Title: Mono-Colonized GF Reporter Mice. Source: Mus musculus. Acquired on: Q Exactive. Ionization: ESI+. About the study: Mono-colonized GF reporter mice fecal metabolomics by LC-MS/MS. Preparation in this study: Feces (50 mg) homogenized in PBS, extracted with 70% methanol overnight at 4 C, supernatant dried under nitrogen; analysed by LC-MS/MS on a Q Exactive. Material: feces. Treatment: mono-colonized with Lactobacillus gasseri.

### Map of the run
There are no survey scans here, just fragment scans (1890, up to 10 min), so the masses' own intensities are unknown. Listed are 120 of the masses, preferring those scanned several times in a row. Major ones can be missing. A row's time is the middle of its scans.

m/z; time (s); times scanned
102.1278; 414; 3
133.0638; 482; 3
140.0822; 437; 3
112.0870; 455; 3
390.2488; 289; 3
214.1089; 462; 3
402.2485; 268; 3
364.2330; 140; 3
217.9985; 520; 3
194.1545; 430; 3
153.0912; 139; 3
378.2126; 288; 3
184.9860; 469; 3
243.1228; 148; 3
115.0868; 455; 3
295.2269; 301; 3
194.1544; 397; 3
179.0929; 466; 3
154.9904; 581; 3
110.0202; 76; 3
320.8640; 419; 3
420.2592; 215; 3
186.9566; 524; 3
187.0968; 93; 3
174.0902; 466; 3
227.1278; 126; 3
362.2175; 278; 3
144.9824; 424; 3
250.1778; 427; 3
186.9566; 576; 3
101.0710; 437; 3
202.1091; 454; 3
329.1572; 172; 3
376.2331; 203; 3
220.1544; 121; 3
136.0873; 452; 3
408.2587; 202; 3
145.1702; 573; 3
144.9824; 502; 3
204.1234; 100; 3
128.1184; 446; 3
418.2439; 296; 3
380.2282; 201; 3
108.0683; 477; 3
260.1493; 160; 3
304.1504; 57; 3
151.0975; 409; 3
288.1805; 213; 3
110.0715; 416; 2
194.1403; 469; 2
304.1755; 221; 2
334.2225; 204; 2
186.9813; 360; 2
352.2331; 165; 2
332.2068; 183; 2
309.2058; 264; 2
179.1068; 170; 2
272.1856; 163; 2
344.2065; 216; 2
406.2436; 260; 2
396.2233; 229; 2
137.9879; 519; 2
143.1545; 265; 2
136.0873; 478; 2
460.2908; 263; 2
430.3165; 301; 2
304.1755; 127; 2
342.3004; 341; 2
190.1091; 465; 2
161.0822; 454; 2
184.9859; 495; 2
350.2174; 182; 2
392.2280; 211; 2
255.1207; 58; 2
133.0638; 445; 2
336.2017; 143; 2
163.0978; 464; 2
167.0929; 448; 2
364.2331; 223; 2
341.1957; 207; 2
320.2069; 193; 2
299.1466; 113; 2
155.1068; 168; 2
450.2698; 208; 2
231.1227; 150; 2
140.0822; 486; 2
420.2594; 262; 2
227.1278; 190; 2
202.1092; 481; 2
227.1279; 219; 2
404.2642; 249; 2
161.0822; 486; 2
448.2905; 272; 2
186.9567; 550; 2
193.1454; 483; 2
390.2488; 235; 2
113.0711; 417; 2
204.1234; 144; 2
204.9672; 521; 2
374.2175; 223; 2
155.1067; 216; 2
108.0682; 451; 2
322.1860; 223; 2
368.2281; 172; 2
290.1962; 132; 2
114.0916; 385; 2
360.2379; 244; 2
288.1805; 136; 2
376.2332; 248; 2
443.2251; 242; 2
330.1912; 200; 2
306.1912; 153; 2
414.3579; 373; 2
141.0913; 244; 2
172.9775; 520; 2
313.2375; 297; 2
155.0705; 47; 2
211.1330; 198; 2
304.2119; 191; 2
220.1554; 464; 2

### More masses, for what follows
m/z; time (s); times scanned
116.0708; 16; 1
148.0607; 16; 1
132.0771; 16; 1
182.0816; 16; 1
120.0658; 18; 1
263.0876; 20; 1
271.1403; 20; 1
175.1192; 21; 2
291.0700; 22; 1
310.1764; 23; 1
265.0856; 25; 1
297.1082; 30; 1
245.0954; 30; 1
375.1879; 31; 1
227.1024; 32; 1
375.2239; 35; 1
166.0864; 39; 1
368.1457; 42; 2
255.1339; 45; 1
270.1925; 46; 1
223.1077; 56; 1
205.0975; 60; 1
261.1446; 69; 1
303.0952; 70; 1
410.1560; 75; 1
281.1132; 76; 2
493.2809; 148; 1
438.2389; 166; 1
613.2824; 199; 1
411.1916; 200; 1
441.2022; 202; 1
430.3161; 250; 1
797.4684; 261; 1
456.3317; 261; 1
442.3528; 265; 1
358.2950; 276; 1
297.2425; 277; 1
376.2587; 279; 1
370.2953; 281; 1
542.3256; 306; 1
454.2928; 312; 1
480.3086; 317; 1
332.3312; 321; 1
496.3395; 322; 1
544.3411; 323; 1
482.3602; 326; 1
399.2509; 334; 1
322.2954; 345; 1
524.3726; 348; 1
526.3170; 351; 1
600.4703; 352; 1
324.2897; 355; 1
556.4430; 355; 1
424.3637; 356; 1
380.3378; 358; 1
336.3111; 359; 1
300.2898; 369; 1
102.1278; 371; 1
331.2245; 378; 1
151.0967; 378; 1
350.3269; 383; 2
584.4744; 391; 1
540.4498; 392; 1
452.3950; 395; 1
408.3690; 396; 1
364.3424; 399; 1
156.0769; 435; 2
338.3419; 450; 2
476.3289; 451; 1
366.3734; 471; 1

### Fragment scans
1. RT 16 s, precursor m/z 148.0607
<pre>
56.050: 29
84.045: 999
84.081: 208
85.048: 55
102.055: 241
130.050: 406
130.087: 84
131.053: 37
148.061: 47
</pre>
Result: Level 2: glutamic acid | C5H9NO4 | [M+H]+ | NC(CCC(=O)O)C(=O)O

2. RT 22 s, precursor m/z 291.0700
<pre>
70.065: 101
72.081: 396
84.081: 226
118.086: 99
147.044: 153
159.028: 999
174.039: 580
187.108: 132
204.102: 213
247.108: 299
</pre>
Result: Neutral losses: C5H8O4 to 159.028. [M+Na]+ of C10H12N4O5; a weak lead is Inosine, O=c1nc[nH]c2c1ncn2C1OC(CO)C(O)C1O or something close to it. Estimated probability 0.68.
Possible structures for C10H12N4O5 [M+Na]+ (probability): Inosine, O=c1nc[nH]c2c1ncn2C1OC(CO)C(O)C1O (35%); other (65%)

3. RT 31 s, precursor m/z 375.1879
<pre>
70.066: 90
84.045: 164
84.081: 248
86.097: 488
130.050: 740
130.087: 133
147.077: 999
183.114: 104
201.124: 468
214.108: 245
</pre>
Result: [M+H]+ of C15H26N4O7; a weak lead is Leu-Asp-Gln, CC(C)CC(N)C(=O)NC(CC(=O)O)C(=O)NC(CCC(N)=O)C(=O)O or something close to it. Estimated probability 0.50.

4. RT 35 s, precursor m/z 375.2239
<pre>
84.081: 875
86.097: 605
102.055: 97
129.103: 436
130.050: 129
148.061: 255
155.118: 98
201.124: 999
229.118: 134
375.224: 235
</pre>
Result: [M+H]+ of C16H30N4O6; a weak lead is Lys-Ile-Asp, CCC(C)C(NC(=O)C(N)CCCCN)C(=O)NC(CC(=O)O)C(=O)O or something close to it. Estimated probability 0.52.

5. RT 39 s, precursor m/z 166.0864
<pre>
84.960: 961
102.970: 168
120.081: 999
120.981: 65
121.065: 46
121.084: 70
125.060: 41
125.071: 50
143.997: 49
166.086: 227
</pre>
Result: Neutral losses: CH2O2 to 120.081. Likely Phenylalanine, NC(Cc1ccccc1)C(=O)O (C9H11NO2, [M+H]+).

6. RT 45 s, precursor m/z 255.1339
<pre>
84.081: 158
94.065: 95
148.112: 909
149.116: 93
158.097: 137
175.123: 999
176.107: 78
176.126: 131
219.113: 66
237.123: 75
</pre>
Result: Tentatively pyrraline, NC(CCCCn1c(C=O)ccc1CO)C(=O)O (C12H18N2O4, [M+H]+). Estimated probability 0.69.
Possible structures for C12H18N2O4 [M+H]+ (probability): pyrraline, NC(CCCCn1c(C=O)ccc1CO)C(=O)O (69%); NC(CCCCc1cc(CO)[nH]c1C=O)C(=O)O (4%); other (27%)

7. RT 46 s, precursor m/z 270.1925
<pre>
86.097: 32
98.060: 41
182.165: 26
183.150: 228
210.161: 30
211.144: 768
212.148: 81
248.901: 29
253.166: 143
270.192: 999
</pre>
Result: Neutral losses: NH3 to 253.166. [M+H]+ of C12H23N5O2; a weak lead is cyclo(L-Leu-Arg), CC(C)CC1NC(=O)C(CCCNC(=N)N)NC1=O or something close to it. Estimated probability 0.51.
Possible structures for C12H23N5O2 [M+H]+ (probability): cyclo(L-Leu-Arg), CC(C)CC1NC(=O)C(CCCNC(=N)N)NC1=O (36%); CCC(C)C1NC(=O)C(CCCNC(=N)N)NC1=O (in silico) (8%); other (56%)

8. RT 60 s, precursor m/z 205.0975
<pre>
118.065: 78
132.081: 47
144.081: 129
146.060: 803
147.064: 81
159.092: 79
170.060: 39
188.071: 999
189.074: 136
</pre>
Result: Putatively Tryptophan (C11H12N2O2, [M+H]+): NC(Cc1c[nH]c2ccccc12)C(=O)O The isomer O=C(O)CNCc1c[nH]c2ccccc12 fits about as well.

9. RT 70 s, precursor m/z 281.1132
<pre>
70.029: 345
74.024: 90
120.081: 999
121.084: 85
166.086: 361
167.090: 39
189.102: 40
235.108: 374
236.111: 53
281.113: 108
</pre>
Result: Neutral losses: CH2O2 to 235.108. Tentatively beta-aspartyl-phenylalanine, NC(CC(=O)NC(Cc1ccccc1)C(=O)O)C(=O)O (C13H16N2O5, [M+H]+). Estimated probability 0.62.
Possible structures for C13H16N2O5 [M+H]+ (probability): beta-aspartyl-phenylalanine, NC(CC(=O)NC(Cc1ccccc1)C(=O)O)C(=O)O (62%); Asp-Phe, NC(CC(=O)O)C(=O)NC(Cc1ccccc1)C(=O)O (5%); other (33%)

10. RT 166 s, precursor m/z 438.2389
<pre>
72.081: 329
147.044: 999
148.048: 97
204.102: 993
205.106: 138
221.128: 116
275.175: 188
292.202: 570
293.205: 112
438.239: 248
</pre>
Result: [M+H]+ of Dicoumaroyl Spermidine (C25H31N3O4); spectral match. O=C(C=Cc1ccc(O)cc1)NCCCCNCCCNC(=O)C=Cc1ccc(O)cc1

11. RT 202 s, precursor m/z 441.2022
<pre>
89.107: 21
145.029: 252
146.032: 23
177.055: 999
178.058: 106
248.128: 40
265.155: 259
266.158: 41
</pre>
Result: Diferuloyl putrescine, C24H28N2O6, [M+H]+, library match (level 2). SMILES COc1cc(C=CC(=O)NCCCCNC(=O)C=Cc2ccc(O)c(OC)c2)ccc1O

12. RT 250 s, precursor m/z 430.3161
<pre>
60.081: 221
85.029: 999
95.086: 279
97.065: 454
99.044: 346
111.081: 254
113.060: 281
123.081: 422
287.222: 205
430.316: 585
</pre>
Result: [M+H]+ of CAR 16:1;O2, C23H43NO6 (rule-based lipid annotation).

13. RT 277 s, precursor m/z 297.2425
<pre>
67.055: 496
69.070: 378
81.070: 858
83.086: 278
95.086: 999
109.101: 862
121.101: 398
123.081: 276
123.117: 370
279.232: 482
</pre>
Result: Neutral losses: H2O to 279.232. A weak lead: FA 18:1;O2, C18H34O4, [M+H-H2O]+. Estimated probability 0.54.

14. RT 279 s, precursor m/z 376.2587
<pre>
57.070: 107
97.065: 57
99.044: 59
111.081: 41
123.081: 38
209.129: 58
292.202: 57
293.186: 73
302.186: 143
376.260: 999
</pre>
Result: Tentatively CC(C)(C)C(=O)Nc1cc(NC(=O)C(C)(C)C)cc(NC(=O)C(C)(C)C)c1 (C21H33N3O3, [M+H]+). A better scan would help confirm this. Estimated probability 0.60.
Possible structures for C21H33N3O3 [M+H]+ (probability): CC(C)(C)C(=O)Nc1cc(NC(=O)C(C)(C)C)cc(NC(=O)C(C)(C)C)c1 (60%); other (40%)

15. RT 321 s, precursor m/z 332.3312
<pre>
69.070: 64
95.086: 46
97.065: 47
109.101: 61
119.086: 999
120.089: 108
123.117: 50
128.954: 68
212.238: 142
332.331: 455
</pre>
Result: [M]+ of C23H42N; a weak lead is dodecyl-[(4-ethylphenyl)methyl]-dimethylazanium, CCCCCCCCCCCC[N+](C)(C)Cc1ccc(CC)cc1 or something close to it. Estimated probability 0.68. Likely class: Benzene and substituted derivatives.

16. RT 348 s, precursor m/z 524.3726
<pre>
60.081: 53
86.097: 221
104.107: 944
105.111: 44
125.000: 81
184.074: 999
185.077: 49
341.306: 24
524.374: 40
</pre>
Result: LPC 18:0, C26H54NO7P, [M+H]+; lysophosphatidylcholine by its class-specific fragments.

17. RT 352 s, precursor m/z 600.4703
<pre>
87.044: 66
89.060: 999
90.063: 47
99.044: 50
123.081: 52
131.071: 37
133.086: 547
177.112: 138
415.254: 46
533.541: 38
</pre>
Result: Likely Polidocanol, CCCCCCCCCCCCOCCOCCOCCOCCOCCOCCOCCOCCOCCO or a close isomer (C30H62O10, [M+NH4]+). Estimated probability 0.85. Likely class: Organooxygen compounds.

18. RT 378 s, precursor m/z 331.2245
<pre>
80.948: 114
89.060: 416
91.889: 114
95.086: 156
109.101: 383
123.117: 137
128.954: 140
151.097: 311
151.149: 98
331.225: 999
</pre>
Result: A weak lead: FA 18:3;O methyl ester, C19H32O3, [M+Na]+. This ion alone may not settle the call. Estimated probability 0.64.

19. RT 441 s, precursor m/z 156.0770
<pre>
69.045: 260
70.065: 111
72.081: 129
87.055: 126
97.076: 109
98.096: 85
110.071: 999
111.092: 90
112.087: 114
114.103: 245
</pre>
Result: Neutral losses: CO2 to 112.087, CH2O2 to 110.071. Tentatively histidine, NC(Cc1c[nH]cn1)C(=O)O (C6H9N3O2, [M+H]+). Estimated probability 0.63.
Possible structures for C6H9N3O2 [M+H]+ (probability): histidine, NC(Cc1c[nH]cn1)C(=O)O (63%); other (37%)

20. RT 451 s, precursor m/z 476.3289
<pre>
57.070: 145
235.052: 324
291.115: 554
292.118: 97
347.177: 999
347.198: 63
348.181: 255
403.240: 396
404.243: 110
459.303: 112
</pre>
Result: Neutral losses: NH3 to 459.303. Tentatively bis(2,4-ditert-butylphenyl) hydrogen phosphite, CC(C)(C)c1ccc(OP(O)Oc2ccc(C(C)(C)C)cc2C(C)(C)C)c(C(C)(C)C)c1 (C28H43O3P, [M+NH4]+). Estimated probability 0.59. Likely class: Benzene and substituted derivatives.
Possible structures for C28H43O3P [M+NH4]+ (probability): bis(2,4-ditert-butylphenyl) hydrogen phosphite, CC(C)(C)c1ccc(OP(O)Oc2ccc(C(C)(C)C)cc2C(C)(C)C)c(C(C)(C)C)c1 (59%); other (41%)

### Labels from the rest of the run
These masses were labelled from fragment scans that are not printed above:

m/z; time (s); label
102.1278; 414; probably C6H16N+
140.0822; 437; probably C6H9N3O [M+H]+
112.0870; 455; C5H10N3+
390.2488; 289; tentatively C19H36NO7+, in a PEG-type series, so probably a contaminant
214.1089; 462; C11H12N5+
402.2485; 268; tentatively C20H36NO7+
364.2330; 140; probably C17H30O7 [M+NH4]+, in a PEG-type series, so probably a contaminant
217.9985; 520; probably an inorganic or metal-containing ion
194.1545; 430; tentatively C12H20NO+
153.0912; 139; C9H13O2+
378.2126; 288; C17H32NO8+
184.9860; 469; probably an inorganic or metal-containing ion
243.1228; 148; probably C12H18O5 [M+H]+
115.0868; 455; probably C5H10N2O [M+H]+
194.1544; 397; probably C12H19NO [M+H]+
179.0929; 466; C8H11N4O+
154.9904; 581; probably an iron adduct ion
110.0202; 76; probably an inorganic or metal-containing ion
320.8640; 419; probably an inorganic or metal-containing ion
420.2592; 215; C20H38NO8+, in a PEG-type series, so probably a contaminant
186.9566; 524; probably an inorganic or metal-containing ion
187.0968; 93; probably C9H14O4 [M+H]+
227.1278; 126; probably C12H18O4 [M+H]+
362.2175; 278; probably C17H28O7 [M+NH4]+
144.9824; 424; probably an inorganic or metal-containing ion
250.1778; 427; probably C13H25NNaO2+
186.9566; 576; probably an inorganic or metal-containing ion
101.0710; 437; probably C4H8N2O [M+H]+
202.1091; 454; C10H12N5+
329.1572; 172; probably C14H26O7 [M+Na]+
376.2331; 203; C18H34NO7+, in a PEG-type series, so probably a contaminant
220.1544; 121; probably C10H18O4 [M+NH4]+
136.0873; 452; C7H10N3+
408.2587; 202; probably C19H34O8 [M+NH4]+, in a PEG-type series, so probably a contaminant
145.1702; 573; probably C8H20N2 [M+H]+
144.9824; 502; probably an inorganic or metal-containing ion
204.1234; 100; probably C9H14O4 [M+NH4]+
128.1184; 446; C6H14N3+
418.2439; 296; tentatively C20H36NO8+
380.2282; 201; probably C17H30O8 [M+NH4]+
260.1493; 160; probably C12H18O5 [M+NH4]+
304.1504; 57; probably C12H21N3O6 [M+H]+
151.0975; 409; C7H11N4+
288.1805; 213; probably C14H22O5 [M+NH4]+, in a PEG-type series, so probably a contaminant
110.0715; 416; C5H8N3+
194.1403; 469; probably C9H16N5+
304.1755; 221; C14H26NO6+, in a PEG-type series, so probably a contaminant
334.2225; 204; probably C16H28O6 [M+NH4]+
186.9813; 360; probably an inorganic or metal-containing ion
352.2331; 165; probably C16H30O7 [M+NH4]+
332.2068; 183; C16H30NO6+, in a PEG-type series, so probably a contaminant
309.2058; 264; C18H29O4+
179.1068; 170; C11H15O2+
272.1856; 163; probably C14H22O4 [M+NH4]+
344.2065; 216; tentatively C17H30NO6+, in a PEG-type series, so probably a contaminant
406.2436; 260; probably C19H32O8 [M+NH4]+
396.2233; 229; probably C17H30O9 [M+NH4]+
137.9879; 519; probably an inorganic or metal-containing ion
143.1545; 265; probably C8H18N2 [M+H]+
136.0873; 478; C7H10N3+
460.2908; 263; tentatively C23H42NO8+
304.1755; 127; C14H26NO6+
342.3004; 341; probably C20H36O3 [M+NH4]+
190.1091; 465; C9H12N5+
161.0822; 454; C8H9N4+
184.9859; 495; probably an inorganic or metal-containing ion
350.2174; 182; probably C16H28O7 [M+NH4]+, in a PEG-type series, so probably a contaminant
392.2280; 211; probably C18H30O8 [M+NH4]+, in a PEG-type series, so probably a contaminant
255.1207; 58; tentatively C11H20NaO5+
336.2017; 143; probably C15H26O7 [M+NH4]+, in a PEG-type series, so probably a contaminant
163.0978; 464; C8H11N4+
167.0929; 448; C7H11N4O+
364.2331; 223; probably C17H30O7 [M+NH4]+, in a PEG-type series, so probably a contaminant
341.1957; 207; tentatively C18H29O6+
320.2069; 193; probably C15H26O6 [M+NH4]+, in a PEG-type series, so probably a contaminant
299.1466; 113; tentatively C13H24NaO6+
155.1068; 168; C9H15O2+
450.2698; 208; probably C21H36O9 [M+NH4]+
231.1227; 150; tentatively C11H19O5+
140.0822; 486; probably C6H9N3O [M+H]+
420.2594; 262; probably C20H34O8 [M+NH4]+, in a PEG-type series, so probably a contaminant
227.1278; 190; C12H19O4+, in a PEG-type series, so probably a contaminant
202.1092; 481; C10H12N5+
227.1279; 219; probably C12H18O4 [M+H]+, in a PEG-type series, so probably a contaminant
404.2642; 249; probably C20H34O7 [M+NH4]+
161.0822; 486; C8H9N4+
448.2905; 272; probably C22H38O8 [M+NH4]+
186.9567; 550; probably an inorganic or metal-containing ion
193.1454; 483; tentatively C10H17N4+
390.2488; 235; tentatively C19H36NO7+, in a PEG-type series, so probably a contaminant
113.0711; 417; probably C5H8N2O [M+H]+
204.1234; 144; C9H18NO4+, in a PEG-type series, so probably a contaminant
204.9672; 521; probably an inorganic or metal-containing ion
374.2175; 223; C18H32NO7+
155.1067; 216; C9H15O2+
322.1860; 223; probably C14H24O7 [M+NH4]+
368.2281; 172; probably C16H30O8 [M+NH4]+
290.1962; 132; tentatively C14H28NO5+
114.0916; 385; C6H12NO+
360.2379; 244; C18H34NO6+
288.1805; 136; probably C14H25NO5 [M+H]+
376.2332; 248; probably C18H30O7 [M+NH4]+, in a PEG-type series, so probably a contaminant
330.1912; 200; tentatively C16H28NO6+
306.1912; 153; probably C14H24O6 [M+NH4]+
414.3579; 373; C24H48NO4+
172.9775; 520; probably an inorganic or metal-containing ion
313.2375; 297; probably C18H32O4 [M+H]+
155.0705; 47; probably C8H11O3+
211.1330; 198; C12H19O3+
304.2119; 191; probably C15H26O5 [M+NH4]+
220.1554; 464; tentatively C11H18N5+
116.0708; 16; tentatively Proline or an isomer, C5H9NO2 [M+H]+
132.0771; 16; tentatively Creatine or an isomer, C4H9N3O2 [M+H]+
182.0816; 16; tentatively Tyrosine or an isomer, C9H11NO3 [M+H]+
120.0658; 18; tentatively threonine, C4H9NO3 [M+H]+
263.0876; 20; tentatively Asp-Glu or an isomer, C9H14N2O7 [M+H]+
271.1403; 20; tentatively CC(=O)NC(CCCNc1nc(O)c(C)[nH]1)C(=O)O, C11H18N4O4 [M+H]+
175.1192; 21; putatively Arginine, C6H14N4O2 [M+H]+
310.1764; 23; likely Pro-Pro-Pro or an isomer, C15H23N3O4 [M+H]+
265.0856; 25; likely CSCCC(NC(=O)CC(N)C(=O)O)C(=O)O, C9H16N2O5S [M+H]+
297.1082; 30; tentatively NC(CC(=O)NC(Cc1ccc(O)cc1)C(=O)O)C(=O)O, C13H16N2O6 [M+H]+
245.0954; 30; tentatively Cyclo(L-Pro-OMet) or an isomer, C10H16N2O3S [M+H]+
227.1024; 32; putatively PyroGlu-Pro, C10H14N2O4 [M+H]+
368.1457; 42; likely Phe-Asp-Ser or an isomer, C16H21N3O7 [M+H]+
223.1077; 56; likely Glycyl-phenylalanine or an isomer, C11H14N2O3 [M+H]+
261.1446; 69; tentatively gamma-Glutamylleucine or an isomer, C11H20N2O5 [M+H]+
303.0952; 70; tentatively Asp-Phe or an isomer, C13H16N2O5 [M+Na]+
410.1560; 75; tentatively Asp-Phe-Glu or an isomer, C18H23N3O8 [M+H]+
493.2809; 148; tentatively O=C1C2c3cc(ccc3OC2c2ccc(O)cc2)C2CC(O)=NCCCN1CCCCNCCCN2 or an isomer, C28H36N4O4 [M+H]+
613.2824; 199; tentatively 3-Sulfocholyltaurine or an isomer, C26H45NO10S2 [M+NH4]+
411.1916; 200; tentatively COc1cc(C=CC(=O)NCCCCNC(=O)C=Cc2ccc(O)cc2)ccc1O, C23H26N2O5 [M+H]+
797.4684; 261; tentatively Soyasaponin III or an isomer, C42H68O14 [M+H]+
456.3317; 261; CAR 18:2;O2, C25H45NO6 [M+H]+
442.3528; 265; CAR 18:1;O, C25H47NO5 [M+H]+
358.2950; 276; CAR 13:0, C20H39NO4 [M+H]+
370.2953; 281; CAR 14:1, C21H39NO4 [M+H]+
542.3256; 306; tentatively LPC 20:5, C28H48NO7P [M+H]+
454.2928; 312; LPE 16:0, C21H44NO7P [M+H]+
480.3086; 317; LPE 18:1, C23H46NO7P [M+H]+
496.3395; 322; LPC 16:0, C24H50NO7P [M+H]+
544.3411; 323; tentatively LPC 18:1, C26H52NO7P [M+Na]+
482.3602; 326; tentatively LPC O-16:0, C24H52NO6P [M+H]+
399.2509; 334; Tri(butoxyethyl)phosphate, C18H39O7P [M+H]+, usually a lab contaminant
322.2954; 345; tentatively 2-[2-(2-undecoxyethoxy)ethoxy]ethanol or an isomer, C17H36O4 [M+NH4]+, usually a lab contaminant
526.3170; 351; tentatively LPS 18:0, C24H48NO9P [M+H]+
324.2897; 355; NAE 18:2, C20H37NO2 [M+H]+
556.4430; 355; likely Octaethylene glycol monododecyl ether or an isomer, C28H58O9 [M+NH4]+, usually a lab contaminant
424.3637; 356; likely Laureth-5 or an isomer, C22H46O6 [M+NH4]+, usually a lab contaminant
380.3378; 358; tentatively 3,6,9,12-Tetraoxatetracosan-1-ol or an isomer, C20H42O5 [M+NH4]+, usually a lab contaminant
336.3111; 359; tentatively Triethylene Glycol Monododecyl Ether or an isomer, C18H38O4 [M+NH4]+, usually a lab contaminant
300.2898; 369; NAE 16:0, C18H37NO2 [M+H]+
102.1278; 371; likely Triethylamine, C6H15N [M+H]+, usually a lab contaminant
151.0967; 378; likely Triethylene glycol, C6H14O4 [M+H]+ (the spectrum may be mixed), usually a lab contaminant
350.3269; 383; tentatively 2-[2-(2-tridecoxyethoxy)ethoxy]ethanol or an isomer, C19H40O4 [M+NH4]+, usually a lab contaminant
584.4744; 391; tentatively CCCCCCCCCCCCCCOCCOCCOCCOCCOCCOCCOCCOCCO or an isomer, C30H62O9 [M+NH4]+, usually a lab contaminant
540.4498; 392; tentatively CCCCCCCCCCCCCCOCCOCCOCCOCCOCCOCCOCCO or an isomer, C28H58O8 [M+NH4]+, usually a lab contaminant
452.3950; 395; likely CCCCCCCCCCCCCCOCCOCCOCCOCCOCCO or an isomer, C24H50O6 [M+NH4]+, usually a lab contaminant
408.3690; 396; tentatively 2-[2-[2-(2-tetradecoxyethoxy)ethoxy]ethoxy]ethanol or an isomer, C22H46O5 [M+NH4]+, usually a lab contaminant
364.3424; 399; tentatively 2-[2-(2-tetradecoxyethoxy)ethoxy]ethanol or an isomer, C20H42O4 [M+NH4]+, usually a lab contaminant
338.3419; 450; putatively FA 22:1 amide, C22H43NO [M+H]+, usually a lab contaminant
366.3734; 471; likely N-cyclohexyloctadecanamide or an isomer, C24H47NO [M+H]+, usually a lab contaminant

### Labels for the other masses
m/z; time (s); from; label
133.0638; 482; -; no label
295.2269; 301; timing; probably [M+H-H2O]+ of the molecule that gives 313.2375 (C18H32O4)
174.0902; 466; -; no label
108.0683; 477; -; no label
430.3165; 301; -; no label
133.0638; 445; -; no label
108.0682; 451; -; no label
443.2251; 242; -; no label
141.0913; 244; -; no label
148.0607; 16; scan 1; putatively glutamic acid, C5H9NO4 [M+H]+
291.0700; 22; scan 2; tentatively Inosine or an isomer, C10H12N4O5 [M+Na]+
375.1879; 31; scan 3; tentatively Leu-Asp-Gln or an isomer, C15H26N4O7 [M+H]+
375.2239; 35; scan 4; tentatively Lys-Ile-Asp or an isomer, C16H30N4O6 [M+H]+
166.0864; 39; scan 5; likely Phenylalanine, C9H11NO2 [M+H]+
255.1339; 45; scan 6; tentatively pyrraline, C12H18N2O4 [M+H]+
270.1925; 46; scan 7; tentatively cyclo(L-Leu-Arg) or an isomer, C12H23N5O2 [M+H]+
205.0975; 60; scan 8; putatively Tryptophan or an isomer, C11H12N2O2 [M+H]+
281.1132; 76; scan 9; tentatively beta-aspartyl-phenylalanine, C13H16N2O5 [M+H]+
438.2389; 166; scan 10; putatively Dicoumaroyl Spermidine, C25H31N3O4 [M+H]+
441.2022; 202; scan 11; putatively Diferuloyl putrescine, C24H28N2O6 [M+H]+
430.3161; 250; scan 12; CAR 16:1;O2, C23H43NO6 [M+H]+
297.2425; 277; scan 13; tentatively FA 18:1;O2, C18H34O4 [M+H-H2O]+
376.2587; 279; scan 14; tentatively CC(C)(C)C(=O)Nc1cc(NC(=O)C(C)(C)C)cc(NC(=O)C(C)(C)C)c1, C21H33N3O3 [M+H]+, usually a lab contaminant
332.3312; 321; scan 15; tentatively dodecyl-[(4-ethylphenyl)methyl]-dimethylazanium or an isomer, C23H42N [M]+, usually a lab contaminant
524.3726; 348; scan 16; LPC 18:0, C26H54NO7P [M+H]+
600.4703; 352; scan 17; likely Polidocanol or an isomer, C30H62O10 [M+NH4]+, usually a lab contaminant
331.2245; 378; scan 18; tentatively FA 18:3;O methyl ester, C19H32O3 [M+Na]+
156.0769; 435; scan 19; tentatively histidine, C6H9N3O2 [M+H]+
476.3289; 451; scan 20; tentatively bis(2,4-ditert-butylphenyl) hydrogen phosphite, C28H43O3P [M+NH4]+, usually a lab contaminant

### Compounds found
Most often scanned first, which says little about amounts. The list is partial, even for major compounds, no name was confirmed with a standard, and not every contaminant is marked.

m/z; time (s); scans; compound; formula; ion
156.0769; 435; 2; tentatively histidine; C6H9N3O2; [M+H]+
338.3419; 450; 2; putatively FA 22:1 amide, usually a lab contaminant; C22H43NO; [M+H]+
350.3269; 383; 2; tentatively 2-[2-(2-tridecoxyethoxy)ethoxy]ethanol or an isomer, usually a lab contaminant; C19H40O4; [M+NH4]+
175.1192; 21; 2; putatively Arginine; C6H14N4O2; [M+H]+
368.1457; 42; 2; likely Phe-Asp-Ser or an isomer; C16H21N3O7; [M+H]+
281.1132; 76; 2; tentatively beta-aspartyl-phenylalanine; C13H16N2O5; [M+H]+
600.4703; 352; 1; likely Polidocanol or an isomer, usually a lab contaminant; C30H62O10; [M+NH4]+
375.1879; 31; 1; tentatively Leu-Asp-Gln or an isomer; C15H26N4O7; [M+H]+
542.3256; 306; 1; tentatively LPC 20:5; C28H48NO7P; [M+H]+
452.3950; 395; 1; likely CCCCCCCCCCCCCCOCCOCCOCCOCCOCCO or an isomer, usually a lab contaminant; C24H50O6; [M+NH4]+
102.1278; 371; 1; likely Triethylamine, usually a lab contaminant; C6H15N; [M+H]+
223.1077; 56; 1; likely Glycyl-phenylalanine or an isomer; C11H14N2O3; [M+H]+
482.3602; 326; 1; tentatively LPC O-16:0; C24H52NO6P; [M+H]+
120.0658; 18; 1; tentatively threonine; C4H9NO3; [M+H]+
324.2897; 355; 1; NAE 18:2; C20H37NO2; [M+H]+
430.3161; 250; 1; CAR 16:1;O2; C23H43NO6; [M+H]+
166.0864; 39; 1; likely Phenylalanine; C9H11NO2; [M+H]+
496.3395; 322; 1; LPC 16:0; C24H50NO7P; [M+H]+
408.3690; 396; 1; tentatively 2-[2-[2-(2-tetradecoxyethoxy)ethoxy]ethoxy]ethanol or an isomer, usually a lab contaminant; C22H46O5; [M+NH4]+
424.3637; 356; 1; likely Laureth-5 or an isomer, usually a lab contaminant; C22H46O6; [M+NH4]+
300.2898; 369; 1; NAE 16:0; C18H37NO2; [M+H]+
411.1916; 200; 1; tentatively COc1cc(C=CC(=O)NCCCCNC(=O)C=Cc2ccc(O)cc2)ccc1O; C23H26N2O5; [M+H]+
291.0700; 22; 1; tentatively Inosine or an isomer; C10H12N4O5; [M+Na]+
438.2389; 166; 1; putatively Dicoumaroyl Spermidine; C25H31N3O4; [M+H]+
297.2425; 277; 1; tentatively FA 18:1;O2; C18H34O4; [M+H-H2O]+
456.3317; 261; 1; CAR 18:2;O2; C25H45NO6; [M+H]+
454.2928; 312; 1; LPE 16:0; C21H44NO7P; [M+H]+
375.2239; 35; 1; tentatively Lys-Ile-Asp or an isomer; C16H30N4O6; [M+H]+
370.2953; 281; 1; CAR 14:1; C21H39NO4; [M+H]+
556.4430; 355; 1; likely Octaethylene glycol monododecyl ether or an isomer, usually a lab contaminant; C28H58O9; [M+NH4]+
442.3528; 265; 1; CAR 18:1;O; C25H47NO5; [M+H]+
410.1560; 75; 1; tentatively Asp-Phe-Glu or an isomer; C18H23N3O8; [M+H]+
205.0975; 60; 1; putatively Tryptophan or an isomer; C11H12N2O2; [M+H]+
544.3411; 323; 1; tentatively LPC 18:1; C26H52NO7P; [M+Na]+
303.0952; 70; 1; tentatively Asp-Phe or an isomer; C13H16N2O5; [M+Na]+
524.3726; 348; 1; LPC 18:0; C26H54NO7P; [M+H]+
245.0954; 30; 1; tentatively Cyclo(L-Pro-OMet) or an isomer; C10H16N2O3S; [M+H]+
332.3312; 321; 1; tentatively dodecyl-[(4-ethylphenyl)methyl]-dimethylazanium or an isomer, usually a lab contaminant; C23H42N; [M]+
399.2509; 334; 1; Tri(butoxyethyl)phosphate, usually a lab contaminant; C18H39O7P; [M+H]+
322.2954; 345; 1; tentatively 2-[2-(2-undecoxyethoxy)ethoxy]ethanol or an isomer, usually a lab contaminant; C17H36O4; [M+NH4]+
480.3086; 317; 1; LPE 18:1; C23H46NO7P; [M+H]+
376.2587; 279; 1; tentatively CC(C)(C)C(=O)Nc1cc(NC(=O)C(C)(C)C)cc(NC(=O)C(C)(C)C)c1, usually a lab contaminant; C21H33N3O3; [M+H]+
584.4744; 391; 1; tentatively CCCCCCCCCCCCCCOCCOCCOCCOCCOCCOCCOCCOCCO or an isomer, usually a lab contaminant; C30H62O9; [M+NH4]+
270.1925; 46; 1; tentatively cyclo(L-Leu-Arg) or an isomer; C12H23N5O2; [M+H]+
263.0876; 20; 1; tentatively Asp-Glu or an isomer; C9H14N2O7; [M+H]+
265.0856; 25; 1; likely CSCCC(NC(=O)CC(N)C(=O)O)C(=O)O; C9H16N2O5S; [M+H]+
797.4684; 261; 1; tentatively Soyasaponin III or an isomer; C42H68O14; [M+H]+
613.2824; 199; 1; tentatively 3-Sulfocholyltaurine or an isomer; C26H45NO10S2; [M+NH4]+
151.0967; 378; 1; likely Triethylene glycol (the spectrum may be mixed), usually a lab contaminant; C6H14O4; [M+H]+
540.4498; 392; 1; tentatively CCCCCCCCCCCCCCOCCOCCOCCOCCOCCOCCOCCO or an isomer, usually a lab contaminant; C28H58O8; [M+NH4]+
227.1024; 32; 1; putatively PyroGlu-Pro; C10H14N2O4; [M+H]+
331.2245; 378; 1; tentatively FA 18:3;O methyl ester; C19H32O3; [M+Na]+
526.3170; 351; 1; tentatively LPS 18:0; C24H48NO9P; [M+H]+
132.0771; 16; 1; tentatively Creatine or an isomer; C4H9N3O2; [M+H]+
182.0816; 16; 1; tentatively Tyrosine or an isomer; C9H11NO3; [M+H]+
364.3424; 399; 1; tentatively 2-[2-(2-tetradecoxyethoxy)ethoxy]ethanol or an isomer, usually a lab contaminant; C20H42O4; [M+NH4]+
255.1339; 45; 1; tentatively pyrraline; C12H18N2O4; [M+H]+
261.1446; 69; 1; tentatively gamma-Glutamylleucine or an isomer; C11H20N2O5; [M+H]+
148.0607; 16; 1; putatively glutamic acid; C5H9NO4; [M+H]+
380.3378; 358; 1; tentatively 3,6,9,12-Tetraoxatetracosan-1-ol or an isomer, usually a lab contaminant; C20H42O5; [M+NH4]+
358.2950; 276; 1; CAR 13:0; C20H39NO4; [M+H]+
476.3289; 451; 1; tentatively bis(2,4-ditert-butylphenyl) hydrogen phosphite, usually a lab contaminant; C28H43O3P; [M+NH4]+
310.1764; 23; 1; likely Pro-Pro-Pro or an isomer; C15H23N3O4; [M+H]+
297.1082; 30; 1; tentatively NC(CC(=O)NC(Cc1ccc(O)cc1)C(=O)O)C(=O)O; C13H16N2O6; [M+H]+
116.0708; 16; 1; tentatively Proline or an isomer; C5H9NO2; [M+H]+
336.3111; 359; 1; tentatively Triethylene Glycol Monododecyl Ether or an isomer, usually a lab contaminant; C18H38O4; [M+NH4]+
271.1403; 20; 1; tentatively CC(=O)NC(CCCNc1nc(O)c(C)[nH]1)C(=O)O; C11H18N4O4; [M+H]+
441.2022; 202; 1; putatively Diferuloyl putrescine; C24H28N2O6; [M+H]+
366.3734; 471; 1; likely N-cyclohexyloctadecanamide or an isomer, usually a lab contaminant; C24H47NO; [M+H]+
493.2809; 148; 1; tentatively O=C1C2c3cc(ccc3OC2c2ccc(O)cc2)C2CC(O)=NCCCN1CCCCNCCCN2 or an isomer; C28H36N4O4; [M+H]+